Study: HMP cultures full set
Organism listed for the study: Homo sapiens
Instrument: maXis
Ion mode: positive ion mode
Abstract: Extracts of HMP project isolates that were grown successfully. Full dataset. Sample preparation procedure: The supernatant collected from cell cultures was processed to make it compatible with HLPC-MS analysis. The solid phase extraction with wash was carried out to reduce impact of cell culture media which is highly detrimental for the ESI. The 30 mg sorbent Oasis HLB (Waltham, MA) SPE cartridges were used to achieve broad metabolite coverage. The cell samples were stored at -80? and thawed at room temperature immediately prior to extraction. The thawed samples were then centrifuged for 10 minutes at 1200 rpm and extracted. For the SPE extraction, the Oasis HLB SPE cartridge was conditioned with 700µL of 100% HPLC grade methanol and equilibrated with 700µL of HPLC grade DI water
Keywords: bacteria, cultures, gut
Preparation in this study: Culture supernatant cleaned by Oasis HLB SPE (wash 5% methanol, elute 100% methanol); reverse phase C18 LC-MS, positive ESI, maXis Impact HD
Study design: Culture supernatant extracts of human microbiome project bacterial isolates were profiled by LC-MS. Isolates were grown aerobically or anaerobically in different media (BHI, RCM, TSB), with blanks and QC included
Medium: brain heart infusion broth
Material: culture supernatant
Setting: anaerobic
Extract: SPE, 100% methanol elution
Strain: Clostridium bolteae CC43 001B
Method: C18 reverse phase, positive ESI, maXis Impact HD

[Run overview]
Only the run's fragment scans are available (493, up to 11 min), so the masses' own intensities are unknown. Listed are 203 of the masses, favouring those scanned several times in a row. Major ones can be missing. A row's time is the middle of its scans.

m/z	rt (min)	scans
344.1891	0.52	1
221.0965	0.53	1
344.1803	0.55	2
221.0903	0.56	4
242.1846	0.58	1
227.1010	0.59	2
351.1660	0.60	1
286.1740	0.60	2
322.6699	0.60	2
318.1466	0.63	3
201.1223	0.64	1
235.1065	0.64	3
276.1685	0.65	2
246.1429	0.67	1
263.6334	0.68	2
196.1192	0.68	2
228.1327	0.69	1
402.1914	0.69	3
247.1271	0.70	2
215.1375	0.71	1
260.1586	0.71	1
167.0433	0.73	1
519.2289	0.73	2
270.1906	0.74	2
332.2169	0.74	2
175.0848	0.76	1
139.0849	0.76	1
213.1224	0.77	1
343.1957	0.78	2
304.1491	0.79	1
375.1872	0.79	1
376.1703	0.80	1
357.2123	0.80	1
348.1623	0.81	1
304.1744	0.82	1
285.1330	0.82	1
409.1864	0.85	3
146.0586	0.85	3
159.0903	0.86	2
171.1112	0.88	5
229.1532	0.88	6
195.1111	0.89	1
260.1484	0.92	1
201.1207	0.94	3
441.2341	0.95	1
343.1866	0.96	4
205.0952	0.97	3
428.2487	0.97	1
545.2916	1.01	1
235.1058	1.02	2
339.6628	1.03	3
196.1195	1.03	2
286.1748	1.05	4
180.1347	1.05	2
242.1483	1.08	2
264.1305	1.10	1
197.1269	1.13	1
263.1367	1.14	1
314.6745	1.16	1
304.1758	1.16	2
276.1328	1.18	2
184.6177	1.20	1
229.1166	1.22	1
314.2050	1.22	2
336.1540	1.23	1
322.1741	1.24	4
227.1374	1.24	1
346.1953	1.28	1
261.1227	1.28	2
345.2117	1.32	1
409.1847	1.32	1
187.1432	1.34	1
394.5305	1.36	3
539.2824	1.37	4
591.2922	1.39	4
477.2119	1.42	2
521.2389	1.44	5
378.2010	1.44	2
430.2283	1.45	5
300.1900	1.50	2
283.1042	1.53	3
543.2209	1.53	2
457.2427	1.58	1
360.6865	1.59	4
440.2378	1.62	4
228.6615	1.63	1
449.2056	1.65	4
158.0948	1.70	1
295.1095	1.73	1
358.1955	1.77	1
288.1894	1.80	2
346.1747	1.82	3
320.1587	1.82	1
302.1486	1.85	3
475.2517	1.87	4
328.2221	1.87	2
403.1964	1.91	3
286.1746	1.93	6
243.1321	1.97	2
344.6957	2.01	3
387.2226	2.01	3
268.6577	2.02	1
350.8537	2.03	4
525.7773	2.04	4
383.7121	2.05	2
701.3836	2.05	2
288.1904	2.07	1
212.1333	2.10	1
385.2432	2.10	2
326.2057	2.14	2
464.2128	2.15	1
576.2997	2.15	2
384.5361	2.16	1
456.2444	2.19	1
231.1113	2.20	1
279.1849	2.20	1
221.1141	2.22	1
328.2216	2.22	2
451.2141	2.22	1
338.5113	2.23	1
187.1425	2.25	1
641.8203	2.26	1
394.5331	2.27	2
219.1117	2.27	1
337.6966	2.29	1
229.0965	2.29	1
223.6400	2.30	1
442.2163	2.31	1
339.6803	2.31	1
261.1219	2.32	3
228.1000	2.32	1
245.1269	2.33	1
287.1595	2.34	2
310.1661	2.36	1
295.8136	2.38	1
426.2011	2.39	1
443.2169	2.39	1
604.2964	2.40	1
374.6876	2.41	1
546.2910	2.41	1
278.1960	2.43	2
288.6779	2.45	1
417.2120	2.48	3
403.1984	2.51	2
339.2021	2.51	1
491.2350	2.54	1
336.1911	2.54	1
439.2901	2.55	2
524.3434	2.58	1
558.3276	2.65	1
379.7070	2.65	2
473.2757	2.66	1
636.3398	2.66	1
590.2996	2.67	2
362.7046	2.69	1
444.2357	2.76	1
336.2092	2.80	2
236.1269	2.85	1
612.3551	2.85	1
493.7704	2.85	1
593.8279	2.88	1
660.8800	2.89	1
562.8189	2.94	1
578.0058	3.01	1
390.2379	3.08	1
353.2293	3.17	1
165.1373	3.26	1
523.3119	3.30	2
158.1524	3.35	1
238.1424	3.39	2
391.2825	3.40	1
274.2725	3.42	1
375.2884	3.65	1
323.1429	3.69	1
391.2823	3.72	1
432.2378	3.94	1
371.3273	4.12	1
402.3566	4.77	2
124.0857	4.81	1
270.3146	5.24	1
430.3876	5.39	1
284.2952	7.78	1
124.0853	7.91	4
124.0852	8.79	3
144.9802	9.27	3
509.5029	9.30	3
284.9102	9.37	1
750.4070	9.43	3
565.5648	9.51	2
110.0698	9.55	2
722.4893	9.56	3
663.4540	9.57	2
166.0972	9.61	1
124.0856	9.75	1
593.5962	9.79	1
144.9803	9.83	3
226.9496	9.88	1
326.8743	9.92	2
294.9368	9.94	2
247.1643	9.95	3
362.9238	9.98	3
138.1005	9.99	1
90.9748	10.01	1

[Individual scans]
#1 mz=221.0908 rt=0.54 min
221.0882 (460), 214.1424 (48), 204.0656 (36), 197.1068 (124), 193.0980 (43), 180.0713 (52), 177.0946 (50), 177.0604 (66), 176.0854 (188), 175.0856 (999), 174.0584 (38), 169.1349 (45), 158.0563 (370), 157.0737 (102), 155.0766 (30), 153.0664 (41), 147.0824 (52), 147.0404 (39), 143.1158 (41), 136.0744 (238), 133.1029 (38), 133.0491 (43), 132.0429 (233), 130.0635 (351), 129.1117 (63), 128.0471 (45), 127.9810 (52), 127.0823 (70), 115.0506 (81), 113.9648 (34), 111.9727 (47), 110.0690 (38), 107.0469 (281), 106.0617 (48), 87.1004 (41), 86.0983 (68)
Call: Likely formula C11H12N2O3 ([M+H]+, ion C11H13N2O3+). This scan alone may not settle the call. Confidence 0.91.
Structure candidates for C11H12N2O3 [M+H]+, most likely first: Oxindolylalanine, NC(CC1C(=O)Nc2ccccc21)C(=O)O (0.18) | O=C1CNC(=O)C(Cc2ccc(O)cc2)N1 (0.03) | not listed (0.79)
Annotated peaks: 115.0506 C4H7N2O2+ | 132.0429 C8H6NO+ | 136.0744 C8H10NO+ | 153.0664 C7H9N2O2+ | 175.0856 C10H11N2O+ | 193.0980 C10H13N2O2+

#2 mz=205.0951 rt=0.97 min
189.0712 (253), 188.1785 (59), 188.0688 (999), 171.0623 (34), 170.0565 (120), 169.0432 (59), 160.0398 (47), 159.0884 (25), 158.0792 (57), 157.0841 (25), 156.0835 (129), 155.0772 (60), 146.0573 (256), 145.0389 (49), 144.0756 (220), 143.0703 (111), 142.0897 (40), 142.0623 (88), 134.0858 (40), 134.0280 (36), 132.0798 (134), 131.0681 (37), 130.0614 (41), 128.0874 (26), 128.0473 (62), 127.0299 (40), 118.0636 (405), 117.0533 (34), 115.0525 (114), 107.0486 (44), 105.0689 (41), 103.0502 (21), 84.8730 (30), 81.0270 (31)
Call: [M+H]+ of C11H12N2O2, probably Tryptophan, NC(Cc1c[nH]c2ccccc12)C(=O)O. Confidence 0.89. Likely class: Indoles and derivatives.
Structure candidates for C11H12N2O2 [M+H]+, most likely first: Tryptophan, NC(Cc1c[nH]c2ccccc12)C(=O)O (0.89) | not listed (0.11)
Annotated peaks: 105.0689 C8H9+ | 107.0486 C7H7O+ | 118.0636 C8H8N+ (*c1c[nH]c2ccccc12) | 132.0798 C9H10N+ (*Cc1c[nH]c2ccccc12) | 145.0389 C8H5N2O+ | 160.0398 C9H6NO2+ | 188.0688 C11H10NO2+

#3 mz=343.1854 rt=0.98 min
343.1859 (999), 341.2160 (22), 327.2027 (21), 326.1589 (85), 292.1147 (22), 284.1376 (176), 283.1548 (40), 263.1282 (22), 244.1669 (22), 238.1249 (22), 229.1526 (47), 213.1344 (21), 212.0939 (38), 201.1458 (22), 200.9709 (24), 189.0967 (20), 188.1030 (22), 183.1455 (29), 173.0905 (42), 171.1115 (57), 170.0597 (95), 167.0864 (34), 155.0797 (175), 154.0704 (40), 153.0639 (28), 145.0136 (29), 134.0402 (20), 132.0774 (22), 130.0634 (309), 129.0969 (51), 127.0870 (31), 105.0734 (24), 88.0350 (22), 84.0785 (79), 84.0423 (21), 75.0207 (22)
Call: Likely formula C17H22N6O2 ([M+H]+, ion C17H23N6O2+). This scan alone may not settle the call. Confidence 0.79.
Structure candidates for C17H22N6O2 [M+H]+, most likely first: NC(N)=NCCCC1NC(=O)C(Cc2c[nH]c3ccccc23)NC1=O (0.44) | not listed (0.56)
Annotated peaks: 127.0870 C6H11N2O+ | 132.0774 C4H10N3O2+ | 155.0797 C5H9N5O+• | 170.0597 C11H8NO+ | 171.1115 C8H15N2O2+ | 201.1458 C7H17N6O+ | 213.1344 C9H17N4O2+ | 263.1282 C16H15N4+ | 283.1548 C16H19N4O+ | 284.1376 C16H18N3O2+ | 326.1589 C17H20N5O2+ | 343.1859 precursor

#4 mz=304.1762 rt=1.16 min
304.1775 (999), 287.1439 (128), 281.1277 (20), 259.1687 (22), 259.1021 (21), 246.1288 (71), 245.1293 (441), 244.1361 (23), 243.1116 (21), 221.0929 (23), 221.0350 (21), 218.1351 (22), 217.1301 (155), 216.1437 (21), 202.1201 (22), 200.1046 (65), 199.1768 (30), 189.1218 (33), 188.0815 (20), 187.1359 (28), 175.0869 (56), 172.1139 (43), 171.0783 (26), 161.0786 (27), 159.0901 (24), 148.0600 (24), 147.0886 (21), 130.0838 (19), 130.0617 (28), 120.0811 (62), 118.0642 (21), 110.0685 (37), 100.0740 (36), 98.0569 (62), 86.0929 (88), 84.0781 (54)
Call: Likely N=C(N)NCCCC1NC(=O)C(Cc2ccccc2)NC1=O or a close isomer (C15H21N5O2, [M+H]+). Confidence 0.71. Likely class: Carboxylic acids and derivatives.
Annotated peaks: 118.0642 C8H8N+ | 130.0617 C4H8N3O2+ | 159.0901 C10H11N2+ | 175.0869 C10H11N2O+ | 188.0815 C10H10N3O+ | 200.1046 C11H12N4+• | 216.1437 C8H18N5O2+ | 217.1301 C11H15N5+• | 243.1116 C14H15N2O2+ | 245.1293 C14H17N2O2+ | 304.1775 precursor

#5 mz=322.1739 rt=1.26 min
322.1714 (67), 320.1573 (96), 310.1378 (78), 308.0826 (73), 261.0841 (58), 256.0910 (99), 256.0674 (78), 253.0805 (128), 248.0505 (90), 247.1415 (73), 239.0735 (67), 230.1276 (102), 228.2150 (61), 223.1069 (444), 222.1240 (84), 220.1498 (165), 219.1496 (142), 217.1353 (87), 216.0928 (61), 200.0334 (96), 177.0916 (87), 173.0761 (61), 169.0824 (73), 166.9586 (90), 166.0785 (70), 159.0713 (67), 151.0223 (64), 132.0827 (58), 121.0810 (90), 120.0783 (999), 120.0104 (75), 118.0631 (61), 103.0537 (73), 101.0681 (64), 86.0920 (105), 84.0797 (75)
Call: Likely formula C16H23N3O4 ([M+H]+, ion C16H24N3O4+). This scan alone may not settle the call. Confidence 0.79.
Structure candidates for C16H23N3O4 [M+H]+, most likely first: Phe-Val-Gly, CC(C)C(NC(=O)C(N)Cc1ccccc1)C(=O)NCC(=O)O (0.16) | Val-Phe-Gly, CC(C)C(N)C(=O)NC(Cc1ccccc1)C(=O)NCC(=O)O (0.04) | Phe-Gly-Val, CC(C)C(NC(=O)CNC(=O)C(N)Cc1ccccc1)C(=O)O (0.03) | not listed (0.77)
Annotated peaks: 84.0797 C5H10N+ | 103.0537 C8H7+ | 177.0916 C11H13O2+ | 219.1496 C13H19N2O+ | 222.1240 C11H16N3O2+ | 223.1069 C11H15N2O3+ | 230.1276 C13H16N3O+ | 247.1415 C14H19N2O2+ | 322.1714 precursor

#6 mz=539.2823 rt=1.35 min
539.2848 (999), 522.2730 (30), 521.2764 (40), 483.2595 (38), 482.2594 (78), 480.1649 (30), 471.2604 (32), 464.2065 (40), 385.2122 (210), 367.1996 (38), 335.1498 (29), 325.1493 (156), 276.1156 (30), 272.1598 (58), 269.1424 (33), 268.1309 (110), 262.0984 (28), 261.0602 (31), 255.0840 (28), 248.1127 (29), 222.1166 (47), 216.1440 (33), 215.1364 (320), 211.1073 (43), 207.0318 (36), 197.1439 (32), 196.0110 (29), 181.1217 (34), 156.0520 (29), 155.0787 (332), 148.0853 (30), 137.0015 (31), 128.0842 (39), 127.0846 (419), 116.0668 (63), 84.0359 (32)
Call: Likely formula C24H38N6O8 ([M+H]+, ion C24H39N6O8+). Confidence 0.92. Likely class: Polypeptides.
Structure candidates for C24H38N6O8 [M+H]+, most likely first: CC(C)C(NC(=O)C1CCCN1C(=O)CNC(=O)C1CC(O)CN1C(=O)C1CCCN1C(=O)CN)C(=O)O (in silico) (0.20) | not listed (0.80)
Annotated peaks: 148.0853 C8H10N3+ | 155.0787 C5H9N5O+• | 181.1217 C11H17O2+ | 211.1073 C10H15N2O3+ | 216.1440 C8H18N5O2+ | 272.1598 C12H22N3O4+ | 276.1156 C5H18N5O8+ | 325.1493 C14H21N4O5+ | 335.1498 C18H23O6+ | 367.1996 C22H27N2O3+ | 385.2122 C22H29N2O4+ | 482.2594 C22H36N5O7+ | 539.2848 precursor

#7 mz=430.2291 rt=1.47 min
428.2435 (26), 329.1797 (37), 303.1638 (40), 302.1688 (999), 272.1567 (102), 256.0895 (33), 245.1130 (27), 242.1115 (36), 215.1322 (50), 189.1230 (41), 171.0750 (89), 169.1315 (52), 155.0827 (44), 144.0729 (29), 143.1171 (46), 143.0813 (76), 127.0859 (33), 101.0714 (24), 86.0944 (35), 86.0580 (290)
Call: Likely formula C18H31N5O7 ([M+H]+, ion C18H32N5O7+). Confidence 0.93. Likely class: Carboxylic acids and derivatives.
Annotated peaks: 143.0813 C6H11N2O2+ | 143.1171 C7H15N2O+ | 171.0750 C7H11N2O3+ | 189.1230 C8H17N2O3+ | 272.1567 C7H22N5O6+ | 302.1688 C13H24N3O5+ | 303.1638 C12H23N4O5+

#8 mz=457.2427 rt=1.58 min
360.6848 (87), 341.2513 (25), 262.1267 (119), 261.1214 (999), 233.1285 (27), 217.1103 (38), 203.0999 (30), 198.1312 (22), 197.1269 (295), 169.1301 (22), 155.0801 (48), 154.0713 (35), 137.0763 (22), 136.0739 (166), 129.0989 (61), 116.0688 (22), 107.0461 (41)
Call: [M+H]+ of C24H32N4O5; a weak lead is Mabetailiamide, CC(C)C1NC(=O)C2CCCN2C(=O)C(Cc2ccc(O)cc2)NC(=O)C2CCCN2C1=O or something close to it. Confidence 0.58. Likely class: Carboxylic acids and derivatives.
Annotated peaks: 136.0739 C6H8N4+• | 155.0801 C7H11N2O2+ | 197.1269 C10H17N2O2+ | 261.1214 C14H17N2O3+

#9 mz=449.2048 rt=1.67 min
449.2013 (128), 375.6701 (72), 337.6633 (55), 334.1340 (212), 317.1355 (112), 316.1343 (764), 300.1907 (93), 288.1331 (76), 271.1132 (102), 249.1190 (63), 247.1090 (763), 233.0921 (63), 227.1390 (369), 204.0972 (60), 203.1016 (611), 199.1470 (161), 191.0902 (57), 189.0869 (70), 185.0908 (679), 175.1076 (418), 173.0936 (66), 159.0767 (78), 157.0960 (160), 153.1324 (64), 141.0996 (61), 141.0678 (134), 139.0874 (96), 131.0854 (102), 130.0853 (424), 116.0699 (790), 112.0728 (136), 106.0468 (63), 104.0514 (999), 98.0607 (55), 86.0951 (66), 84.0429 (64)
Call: Likely CSCCC(NC(=O)C(NC(=O)C(N)C(C)O)C(C)O)C(=O)N1CCCC1C(=O)O or a close isomer (C18H32N4O7S, [M+H]+). Confidence 0.75. Likely class: Carboxylic acids and derivatives.
Annotated peaks: 86.0951 C5H12N+ | 98.0607 C5H8NO+ | 104.0514 C4H10NS+ | 116.0699 C5H10NO2+ | 130.0853 C6H12NO2+ | 131.0854 C10H11+ | 139.0874 C7H11N2O+ | 157.0960 C7H13N2O2+ | 159.0767 C6H11N2O3+ | 175.1076 C7H15N2O3+ | 185.0908 C8H13N2O3+ | 189.0869 C7H13N2O4+ | 191.0902 C8H15O5+ | 199.1470 C15H19+ | 203.1016 C8H15N2O4+ | 204.0972 C7H14N3O4+ | 227.1390 C11H19N2O3+ | 233.0921 C12H13N2O3+ | 247.1090 C10H19N2O3S+ | 249.1190 C8H17N4O5+ | 288.1331 C15H18N3O3+ | 300.1907 C14H26N3O4+ | 334.1340 C17H22N2O3S+• | 449.2013 precursor

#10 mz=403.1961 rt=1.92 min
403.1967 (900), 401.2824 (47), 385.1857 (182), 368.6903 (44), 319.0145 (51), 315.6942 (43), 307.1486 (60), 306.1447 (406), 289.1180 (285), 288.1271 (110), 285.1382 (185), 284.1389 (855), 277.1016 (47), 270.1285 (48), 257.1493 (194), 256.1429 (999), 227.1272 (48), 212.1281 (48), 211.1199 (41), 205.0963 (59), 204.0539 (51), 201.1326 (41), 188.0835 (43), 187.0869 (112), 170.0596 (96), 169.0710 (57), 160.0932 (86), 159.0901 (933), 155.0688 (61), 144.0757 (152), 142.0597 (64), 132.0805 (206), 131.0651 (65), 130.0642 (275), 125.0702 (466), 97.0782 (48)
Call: [M+H]+ of C20H26N4O5; a weak lead is CC(O)C(NC(=O)C(Cc1c[nH]c2ccccc12)NC(=O)C1CCCN1)C(=O)O or something close to it. Confidence 0.65. Likely class: Carboxylic acids and derivatives.
Annotated peaks: 125.0702 C6H9N2O+ | 130.0642 C9H8N+ | 132.0805 C9H10N+ | 142.0597 C5H8N3O2+ | 144.0757 C5H10N3O2+ | 159.0901 C10H11N2+ | 169.0710 C6H9N4O2+ | 170.0596 C11H8NO+ | 187.0869 C11H11N2O+ | 201.1326 C8H17N4O2+ | 205.0963 C11H13N2O2+ | 212.1281 C11H18NO3+ | 256.1429 C15H18N3O+ | 257.1493 C12H21N2O4+ | 284.1389 C16H18N3O2+ | 288.1271 C19H16N2O+• | 289.1180 C15H17N2O4+ | 306.1447 C15H20N3O4+ | 385.1857 C20H25N4O4+ | 403.1967 precursor

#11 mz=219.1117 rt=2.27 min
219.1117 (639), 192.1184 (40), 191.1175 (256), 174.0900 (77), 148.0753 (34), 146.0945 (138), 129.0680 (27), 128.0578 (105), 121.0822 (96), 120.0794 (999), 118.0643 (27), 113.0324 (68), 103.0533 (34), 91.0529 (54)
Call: [M+H]+ of C12H14N2O2; a weak lead is Cyclo(L-Phe-Ala), CC1NC(=O)C(Cc2ccccc2)NC1=O or something close to it. Confidence 0.53. Likely class: Carboxylic acids and derivatives.
Annotated peaks: 91.0529 C7H7+ | 174.0900 C11H12NO+ | 191.1175 C11H15N2O+ | 219.1117 precursor

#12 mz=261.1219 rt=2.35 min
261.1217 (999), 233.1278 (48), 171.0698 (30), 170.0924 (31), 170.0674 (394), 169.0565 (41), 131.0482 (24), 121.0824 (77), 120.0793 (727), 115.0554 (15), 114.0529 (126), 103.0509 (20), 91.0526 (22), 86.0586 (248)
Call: C14H16N2O3, [M+H]+: cyclo(Phe-4-Hyp) or an isomer (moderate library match). O=C1NC(Cc2ccccc2)C(=O)N2CC(O)CC12. (Carboxylic acids and derivatives).
Annotated peaks: 131.0482 C9H7O+ | 170.0674 C7H10N2O3+• | 233.1278 C13H17N2O2+ | 261.1217 precursor

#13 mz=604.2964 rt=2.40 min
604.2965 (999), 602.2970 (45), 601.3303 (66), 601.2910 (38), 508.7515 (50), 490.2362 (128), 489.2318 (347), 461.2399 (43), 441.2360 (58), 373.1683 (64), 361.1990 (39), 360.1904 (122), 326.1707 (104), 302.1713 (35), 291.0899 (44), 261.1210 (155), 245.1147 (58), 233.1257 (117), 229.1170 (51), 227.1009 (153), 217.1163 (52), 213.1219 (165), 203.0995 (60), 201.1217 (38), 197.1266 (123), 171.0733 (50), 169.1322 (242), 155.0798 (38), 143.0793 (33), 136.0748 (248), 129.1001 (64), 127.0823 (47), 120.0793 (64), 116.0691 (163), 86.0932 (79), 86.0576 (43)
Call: [M+H]+ of C29H41N5O9; a weak lead is beta-casochemotide-1, CC(C)C(NC(=O)C1CCCN1C(=O)C(N)Cc1ccc(O)cc1)C(=O)NC(CCC(=O)O)C(=O)N1CCCC1C(=O)O or something close to it. Confidence 0.69. Likely class: Polypeptides.
Annotated peaks: 136.0748 C8H10NO+ | 169.1322 C9H17N2O+ | 171.0733 C5H9N5O2+• | 213.1219 C10H17N2O3+ | 227.1009 C10H15N2O4+ | 229.1170 C10H17N2O4+ | 291.0899 C21H11N2+ | 302.1713 C13H24N3O5+ | 326.1707 C15H24N3O5+ | 360.1904 C19H26N3O4+ | 373.1683 C15H25N4O7+ | 489.2318 C24H33N4O7+ | 604.2965 precursor

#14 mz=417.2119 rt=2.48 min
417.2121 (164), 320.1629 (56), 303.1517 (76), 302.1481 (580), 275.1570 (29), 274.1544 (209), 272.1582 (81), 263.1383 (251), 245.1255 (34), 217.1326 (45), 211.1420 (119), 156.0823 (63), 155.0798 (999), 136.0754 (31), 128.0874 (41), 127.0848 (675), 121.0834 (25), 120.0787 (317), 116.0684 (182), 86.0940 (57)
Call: Likely formula C21H28N4O5 ([M+H]+, ion C21H29N4O5+). Confidence 0.96. Likely class: Polypeptides.
Structure candidates for C21H28N4O5 [M+H]+, most likely first: NCC(=O)N1CCCC1C(=O)NC(Cc1ccccc1)C(=O)N1CCCC1C(=O)O (in silico) (0.21) | not listed (0.79)
Annotated peaks: 155.0798 C7H11N2O2+ | 211.1420 C11H19N2O2+ | 217.1326 C13H17N2O+ | 263.1383 C14H19N2O3+ | 272.1582 C12H22N3O4+ | 274.1544 C15H20N3O2+ | 302.1481 C16H20N3O3+ | 417.2121 precursor

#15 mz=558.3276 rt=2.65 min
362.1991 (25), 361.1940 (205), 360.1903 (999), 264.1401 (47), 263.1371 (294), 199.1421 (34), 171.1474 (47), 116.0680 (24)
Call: Likely CC(C)C(N)C(=O)NC(C(=O)N1CCCC1C(=O)N1CCCC1C(=O)NC(Cc1ccccc1)C(=O)O)C(C)C or a close isomer (C29H43N5O6, [M+H]+). Confidence 0.78. Likely class: Polypeptides.
Annotated peaks: 263.1371 C14H19N2O3+ | 360.1903 C19H26N3O4+

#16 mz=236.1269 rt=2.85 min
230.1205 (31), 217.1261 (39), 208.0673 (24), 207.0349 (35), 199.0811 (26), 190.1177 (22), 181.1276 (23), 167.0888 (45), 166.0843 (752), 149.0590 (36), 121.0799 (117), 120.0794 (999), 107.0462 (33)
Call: [M+H]+ of Phe-C4:0 (C13H17NO3); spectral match. O=C(O)C(Cc1ccccc1)NC(=O)CCC No standard was run, so an isomer is possible.
Annotated peaks: 149.0590 C9H9O2+ (*C(Cc1ccccc1)C(=O)O)

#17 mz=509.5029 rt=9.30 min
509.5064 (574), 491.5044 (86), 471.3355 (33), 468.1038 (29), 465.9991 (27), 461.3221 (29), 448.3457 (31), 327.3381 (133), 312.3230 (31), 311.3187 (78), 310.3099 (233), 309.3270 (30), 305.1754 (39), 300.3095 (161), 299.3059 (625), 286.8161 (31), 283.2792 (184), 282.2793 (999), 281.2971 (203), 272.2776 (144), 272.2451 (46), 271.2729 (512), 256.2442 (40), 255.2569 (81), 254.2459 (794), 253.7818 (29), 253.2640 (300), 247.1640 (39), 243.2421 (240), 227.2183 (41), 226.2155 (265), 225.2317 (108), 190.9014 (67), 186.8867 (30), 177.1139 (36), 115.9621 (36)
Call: Likely formula C32H64N2O2 ([M+H]+, ion C32H65N2O2+). Confidence 0.93. Likely class: Fatty Acyls.
Structure candidates for C32H64N2O2 [M+H]+, most likely first: N-[2-(tetradecanoylamino)ethyl]hexadecanamide, CCCCCCCCCCCCCCCC(=O)NCCNC(=O)CCCCCCCCCCCCC (0.50) | not listed (0.50)
Annotated peaks: 225.2317 C14H29N2+ | 226.2155 C14H28NO+ | 243.2421 C14H31N2O+ | 253.2640 C16H33N2+ | 254.2459 C16H32NO+ | 271.2729 C16H35N2O+ | 282.2793 C18H36NO+ | 299.3059 C18H39N2O+ | 310.3099 C20H40NO+ | 327.3381 C20H43N2O+ | 509.5064 precursor

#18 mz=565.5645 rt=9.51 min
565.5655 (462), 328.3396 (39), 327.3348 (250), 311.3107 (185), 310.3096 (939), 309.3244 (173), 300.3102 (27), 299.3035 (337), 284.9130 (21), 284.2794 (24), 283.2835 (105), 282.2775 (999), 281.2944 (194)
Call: Likely N-[2-(hexadecanoylamino)ethyl]octadecanamide, CCCCCCCCCCCCCCCCCC(=O)NCCNC(=O)CCCCCCCCCCCCCCC or a close isomer (C36H72N2O2, [M+H]+). Confidence 0.73. Likely class: Fatty Acyls.
Annotated peaks: 281.2944 C18H37N2+ | 282.2775 C18H36NO+ | 299.3035 C18H39N2O+ | 309.3244 C20H41N2+ | 310.3096 C20H40NO+ | 327.3348 C20H43N2O+ | 565.5655 precursor

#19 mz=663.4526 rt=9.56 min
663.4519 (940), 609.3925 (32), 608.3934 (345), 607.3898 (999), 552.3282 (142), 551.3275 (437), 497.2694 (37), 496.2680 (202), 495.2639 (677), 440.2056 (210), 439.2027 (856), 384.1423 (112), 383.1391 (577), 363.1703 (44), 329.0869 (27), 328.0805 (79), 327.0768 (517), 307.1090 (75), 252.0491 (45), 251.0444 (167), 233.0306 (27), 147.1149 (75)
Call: Putatively Tris(2,4-di-tert-butylphenyl)phosphate (C42H63O4P, [M+H]+): CC(C)(C)c1ccc(OP(=O)(Oc2ccc(C(C)(C)C)cc2C(C)(C)C)Oc2ccc(C(C)(C)C)cc2C(C)(C)C)c(C(C)(C)C)c1. Belongs to Organic acids and derivatives / Organic phosphoric acids and derivatives.
Annotated peaks: 327.0768 C18H16O4P+ | 383.1391 C22H24O4P+ | 439.2027 C26H32O4P+ | 495.2639 C30H40O4P+ | 551.3275 C34H48O4P+ | 607.3898 C38H56O4P+ | 663.4519 precursor

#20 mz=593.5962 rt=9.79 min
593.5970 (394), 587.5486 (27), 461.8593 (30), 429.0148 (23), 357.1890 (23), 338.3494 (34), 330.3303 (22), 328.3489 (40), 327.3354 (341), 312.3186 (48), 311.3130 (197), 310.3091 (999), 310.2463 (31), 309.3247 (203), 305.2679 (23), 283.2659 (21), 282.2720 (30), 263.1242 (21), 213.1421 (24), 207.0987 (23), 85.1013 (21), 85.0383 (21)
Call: [M+H]+ of C38H76N2O2; a weak lead is CCCCCCCCCCCCCCCCCC(=O)NCCNC(=O)CCCCCCCCCCCCCCCCC or something close to it. Confidence 0.61. Likely class: Fatty Acyls. This scan alone may not settle the call.
Annotated peaks: 309.3247 C20H41N2+ | 310.3091 C20H40NO+ | 327.3354 C20H43N2O+ | 593.5970 precursor

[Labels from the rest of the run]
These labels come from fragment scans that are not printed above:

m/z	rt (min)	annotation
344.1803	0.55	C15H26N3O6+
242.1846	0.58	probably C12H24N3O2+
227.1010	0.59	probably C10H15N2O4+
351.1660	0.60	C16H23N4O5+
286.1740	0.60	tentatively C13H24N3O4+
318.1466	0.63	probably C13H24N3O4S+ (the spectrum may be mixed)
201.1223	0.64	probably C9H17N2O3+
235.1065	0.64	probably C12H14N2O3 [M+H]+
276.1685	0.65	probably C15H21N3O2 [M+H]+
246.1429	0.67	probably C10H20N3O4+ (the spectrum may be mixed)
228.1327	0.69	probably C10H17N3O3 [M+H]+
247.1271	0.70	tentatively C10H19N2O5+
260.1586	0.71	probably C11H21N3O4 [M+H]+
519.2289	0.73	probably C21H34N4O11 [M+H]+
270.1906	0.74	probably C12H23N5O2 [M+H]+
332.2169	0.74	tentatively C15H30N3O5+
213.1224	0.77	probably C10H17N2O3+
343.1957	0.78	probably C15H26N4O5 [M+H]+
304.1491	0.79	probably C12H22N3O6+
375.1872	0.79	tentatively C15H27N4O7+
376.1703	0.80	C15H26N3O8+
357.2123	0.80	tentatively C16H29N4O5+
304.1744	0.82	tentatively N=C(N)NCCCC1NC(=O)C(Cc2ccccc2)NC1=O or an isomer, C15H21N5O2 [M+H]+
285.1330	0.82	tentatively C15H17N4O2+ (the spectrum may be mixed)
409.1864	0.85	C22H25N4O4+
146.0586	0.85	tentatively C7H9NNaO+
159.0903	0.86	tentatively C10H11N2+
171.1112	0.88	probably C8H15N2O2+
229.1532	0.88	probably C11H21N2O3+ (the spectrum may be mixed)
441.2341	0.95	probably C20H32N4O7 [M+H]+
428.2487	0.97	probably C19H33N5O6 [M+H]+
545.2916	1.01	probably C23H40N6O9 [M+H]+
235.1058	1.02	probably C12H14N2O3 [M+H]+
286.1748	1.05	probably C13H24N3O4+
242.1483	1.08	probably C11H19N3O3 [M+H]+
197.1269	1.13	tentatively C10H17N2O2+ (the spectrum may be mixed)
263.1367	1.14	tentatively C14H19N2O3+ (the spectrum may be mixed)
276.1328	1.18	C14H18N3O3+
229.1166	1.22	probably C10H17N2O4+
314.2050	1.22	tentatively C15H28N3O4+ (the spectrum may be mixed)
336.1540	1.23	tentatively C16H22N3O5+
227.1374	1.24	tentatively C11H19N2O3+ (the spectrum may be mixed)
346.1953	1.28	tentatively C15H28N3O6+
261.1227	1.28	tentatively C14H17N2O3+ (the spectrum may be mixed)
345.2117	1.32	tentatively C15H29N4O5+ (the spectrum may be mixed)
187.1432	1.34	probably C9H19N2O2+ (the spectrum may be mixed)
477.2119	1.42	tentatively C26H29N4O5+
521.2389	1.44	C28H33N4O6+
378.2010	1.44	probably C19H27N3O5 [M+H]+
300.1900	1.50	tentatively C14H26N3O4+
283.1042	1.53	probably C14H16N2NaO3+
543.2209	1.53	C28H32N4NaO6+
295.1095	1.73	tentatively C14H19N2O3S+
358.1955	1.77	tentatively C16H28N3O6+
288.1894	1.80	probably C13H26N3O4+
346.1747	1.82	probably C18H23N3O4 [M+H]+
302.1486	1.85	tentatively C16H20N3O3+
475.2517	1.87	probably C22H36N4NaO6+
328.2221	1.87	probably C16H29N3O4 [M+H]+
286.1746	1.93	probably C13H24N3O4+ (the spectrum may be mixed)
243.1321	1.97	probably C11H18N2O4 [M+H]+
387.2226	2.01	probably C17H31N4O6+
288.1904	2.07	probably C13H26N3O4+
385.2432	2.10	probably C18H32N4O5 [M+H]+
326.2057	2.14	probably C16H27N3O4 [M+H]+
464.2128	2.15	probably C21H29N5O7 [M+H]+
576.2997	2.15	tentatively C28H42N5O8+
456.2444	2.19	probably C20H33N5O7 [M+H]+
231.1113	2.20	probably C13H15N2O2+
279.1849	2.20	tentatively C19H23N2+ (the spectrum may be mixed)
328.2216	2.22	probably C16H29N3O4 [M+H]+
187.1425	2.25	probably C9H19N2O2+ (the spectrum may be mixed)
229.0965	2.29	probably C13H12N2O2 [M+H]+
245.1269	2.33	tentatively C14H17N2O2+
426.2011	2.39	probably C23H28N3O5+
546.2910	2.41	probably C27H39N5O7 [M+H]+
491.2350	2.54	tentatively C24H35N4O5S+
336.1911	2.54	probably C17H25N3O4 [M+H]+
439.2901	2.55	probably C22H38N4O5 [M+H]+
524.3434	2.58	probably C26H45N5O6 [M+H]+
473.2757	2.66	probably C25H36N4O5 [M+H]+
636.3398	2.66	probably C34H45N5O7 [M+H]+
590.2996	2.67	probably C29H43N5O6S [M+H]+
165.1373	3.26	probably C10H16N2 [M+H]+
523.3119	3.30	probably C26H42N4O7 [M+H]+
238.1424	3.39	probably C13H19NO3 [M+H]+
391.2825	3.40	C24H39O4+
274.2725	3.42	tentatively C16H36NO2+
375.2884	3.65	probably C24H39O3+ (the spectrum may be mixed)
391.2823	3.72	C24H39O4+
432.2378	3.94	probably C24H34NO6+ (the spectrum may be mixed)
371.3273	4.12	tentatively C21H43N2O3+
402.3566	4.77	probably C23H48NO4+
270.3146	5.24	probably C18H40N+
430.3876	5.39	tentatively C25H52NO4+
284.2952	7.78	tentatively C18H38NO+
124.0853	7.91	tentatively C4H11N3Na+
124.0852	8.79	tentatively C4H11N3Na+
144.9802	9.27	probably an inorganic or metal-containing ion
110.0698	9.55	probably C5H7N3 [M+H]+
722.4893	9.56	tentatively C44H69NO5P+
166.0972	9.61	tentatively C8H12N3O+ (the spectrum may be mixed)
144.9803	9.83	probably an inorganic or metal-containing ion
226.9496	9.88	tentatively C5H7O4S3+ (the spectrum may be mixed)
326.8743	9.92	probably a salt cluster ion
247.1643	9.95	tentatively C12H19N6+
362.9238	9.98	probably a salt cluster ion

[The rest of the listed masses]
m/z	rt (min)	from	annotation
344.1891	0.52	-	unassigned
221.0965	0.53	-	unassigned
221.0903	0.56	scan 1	probably C11H12N2O3 [M+H]+
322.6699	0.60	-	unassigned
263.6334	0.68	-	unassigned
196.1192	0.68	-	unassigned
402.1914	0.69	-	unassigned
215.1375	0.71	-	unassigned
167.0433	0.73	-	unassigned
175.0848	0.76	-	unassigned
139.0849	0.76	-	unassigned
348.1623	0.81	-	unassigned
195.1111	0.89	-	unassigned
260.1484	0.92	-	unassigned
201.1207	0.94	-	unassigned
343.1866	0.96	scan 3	probably C17H22N6O2 [M+H]+
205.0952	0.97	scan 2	likely Tryptophan, C11H12N2O2 [M+H]+
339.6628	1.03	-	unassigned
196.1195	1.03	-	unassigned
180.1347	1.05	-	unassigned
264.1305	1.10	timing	probably [M+Na]+ of the molecule that gives 242.1483 (C11H19N3O3)
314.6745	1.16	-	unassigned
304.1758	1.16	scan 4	likely N=C(N)NCCCC1NC(=O)C(Cc2ccccc2)NC1=O or an isomer, C15H21N5O2 [M+H]+
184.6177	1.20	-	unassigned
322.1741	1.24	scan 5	probably C16H23N3O4 [M+H]+
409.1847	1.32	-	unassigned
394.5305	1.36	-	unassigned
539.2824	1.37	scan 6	probably C24H38N6O8 [M+H]+
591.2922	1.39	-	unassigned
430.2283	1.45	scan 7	probably C18H31N5O7 [M+H]+
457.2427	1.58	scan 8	tentatively Mabetailiamide or an isomer, C24H32N4O5 [M+H]+
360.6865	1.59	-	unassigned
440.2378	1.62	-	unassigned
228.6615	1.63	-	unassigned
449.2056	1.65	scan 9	likely CSCCC(NC(=O)C(NC(=O)C(N)C(C)O)C(C)O)C(=O)N1CCCC1C(=O)O or an isomer, C18H32N4O7S [M+H]+
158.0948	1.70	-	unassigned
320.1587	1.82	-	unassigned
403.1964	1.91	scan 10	tentatively CC(O)C(NC(=O)C(Cc1c[nH]c2ccccc12)NC(=O)C1CCCN1)C(=O)O or an isomer, C20H26N4O5 [M+H]+
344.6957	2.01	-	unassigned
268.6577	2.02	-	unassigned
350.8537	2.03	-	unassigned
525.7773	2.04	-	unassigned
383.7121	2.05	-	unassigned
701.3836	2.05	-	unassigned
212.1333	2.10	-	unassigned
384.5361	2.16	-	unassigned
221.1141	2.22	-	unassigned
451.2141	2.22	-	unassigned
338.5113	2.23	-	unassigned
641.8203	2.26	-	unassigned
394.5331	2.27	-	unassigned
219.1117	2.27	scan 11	tentatively Cyclo(L-Phe-Ala) or an isomer, C12H14N2O2 [M+H]+
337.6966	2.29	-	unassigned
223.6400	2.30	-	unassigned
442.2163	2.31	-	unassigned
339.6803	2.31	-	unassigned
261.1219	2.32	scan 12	tentatively cyclo(Phe-4-Hyp) or an isomer, C14H16N2O3 [M+H]+
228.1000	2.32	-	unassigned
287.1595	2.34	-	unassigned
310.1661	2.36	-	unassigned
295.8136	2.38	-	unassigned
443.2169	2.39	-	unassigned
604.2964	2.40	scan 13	tentatively beta-casochemotide-1 or an isomer, C29H41N5O9 [M+H]+
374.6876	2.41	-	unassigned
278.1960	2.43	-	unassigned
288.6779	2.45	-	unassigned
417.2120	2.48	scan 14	probably C21H28N4O5 [M+H]+
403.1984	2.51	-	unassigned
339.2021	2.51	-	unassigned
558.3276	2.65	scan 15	likely CC(C)C(N)C(=O)NC(C(=O)N1CCCC1C(=O)N1CCCC1C(=O)NC(Cc1ccccc1)C(=O)O)C(C)C or an isomer, C29H43N5O6 [M+H]+
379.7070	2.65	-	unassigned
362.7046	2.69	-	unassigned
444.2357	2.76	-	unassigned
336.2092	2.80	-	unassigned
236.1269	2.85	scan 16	putatively Phe-C4:0, C13H17NO3 [M+H]+
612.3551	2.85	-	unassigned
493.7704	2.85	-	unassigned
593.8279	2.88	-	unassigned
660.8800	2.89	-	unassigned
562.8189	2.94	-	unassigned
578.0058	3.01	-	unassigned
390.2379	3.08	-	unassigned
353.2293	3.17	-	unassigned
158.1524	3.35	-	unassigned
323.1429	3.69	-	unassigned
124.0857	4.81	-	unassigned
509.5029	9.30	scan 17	probably C32H64N2O2 [M+H]+
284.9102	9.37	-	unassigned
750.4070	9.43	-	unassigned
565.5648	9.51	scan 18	likely N-[2-(hexadecanoylamino)ethyl]octadecanamide or an isomer, C36H72N2O2 [M+H]+, usually a lab contaminant
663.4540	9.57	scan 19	putatively Tris(2,4-di-tert-butylphenyl)phosphate, C42H63O4P [M+H]+, usually a lab contaminant
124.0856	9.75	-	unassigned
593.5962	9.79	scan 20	tentatively CCCCCCCCCCCCCCCCCC(=O)NCCNC(=O)CCCCCCCCCCCCCCCCC or an isomer, C38H76N2O2 [M+H]+, usually a lab contaminant
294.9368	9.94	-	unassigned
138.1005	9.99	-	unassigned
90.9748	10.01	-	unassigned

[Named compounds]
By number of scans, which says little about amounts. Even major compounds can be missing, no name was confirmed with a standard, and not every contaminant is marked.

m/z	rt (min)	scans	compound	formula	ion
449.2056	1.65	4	likely CSCCC(NC(=O)C(NC(=O)C(N)C(C)O)C(C)O)C(=O)N1CCCC1C(=O)O or an isomer	C18H32N4O7S	[M+H]+
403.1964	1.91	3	tentatively CC(O)C(NC(=O)C(Cc1c[nH]c2ccccc12)NC(=O)C1CCCN1)C(=O)O or an isomer	C20H26N4O5	[M+H]+
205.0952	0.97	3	likely Tryptophan	C11H12N2O2	[M+H]+
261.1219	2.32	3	tentatively cyclo(Phe-4-Hyp) or an isomer	C14H16N2O3	[M+H]+
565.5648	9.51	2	likely N-[2-(hexadecanoylamino)ethyl]octadecanamide or an isomer, usually a lab contaminant	C36H72N2O2	[M+H]+
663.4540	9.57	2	putatively Tris(2,4-di-tert-butylphenyl)phosphate, usually a lab contaminant	C42H63O4P	[M+H]+
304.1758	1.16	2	likely N=C(N)NCCCC1NC(=O)C(Cc2ccccc2)NC1=O or an isomer	C15H21N5O2	[M+H]+
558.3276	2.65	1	likely CC(C)C(N)C(=O)NC(C(=O)N1CCCC1C(=O)N1CCCC1C(=O)NC(Cc1ccccc1)C(=O)O)C(C)C or an isomer	C29H43N5O6	[M+H]+
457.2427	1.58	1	tentatively Mabetailiamide or an isomer	C24H32N4O5	[M+H]+
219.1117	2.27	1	tentatively Cyclo(L-Phe-Ala) or an isomer	C12H14N2O2	[M+H]+
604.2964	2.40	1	tentatively beta-casochemotide-1 or an isomer	C29H41N5O9	[M+H]+
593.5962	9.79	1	tentatively CCCCCCCCCCCCCCCCCC(=O)NCCNC(=O)CCCCCCCCCCCCCCCCC or an isomer, usually a lab contaminant	C38H76N2O2	[M+H]+
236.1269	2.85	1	putatively Phe-C4:0	C13H17NO3	[M+H]+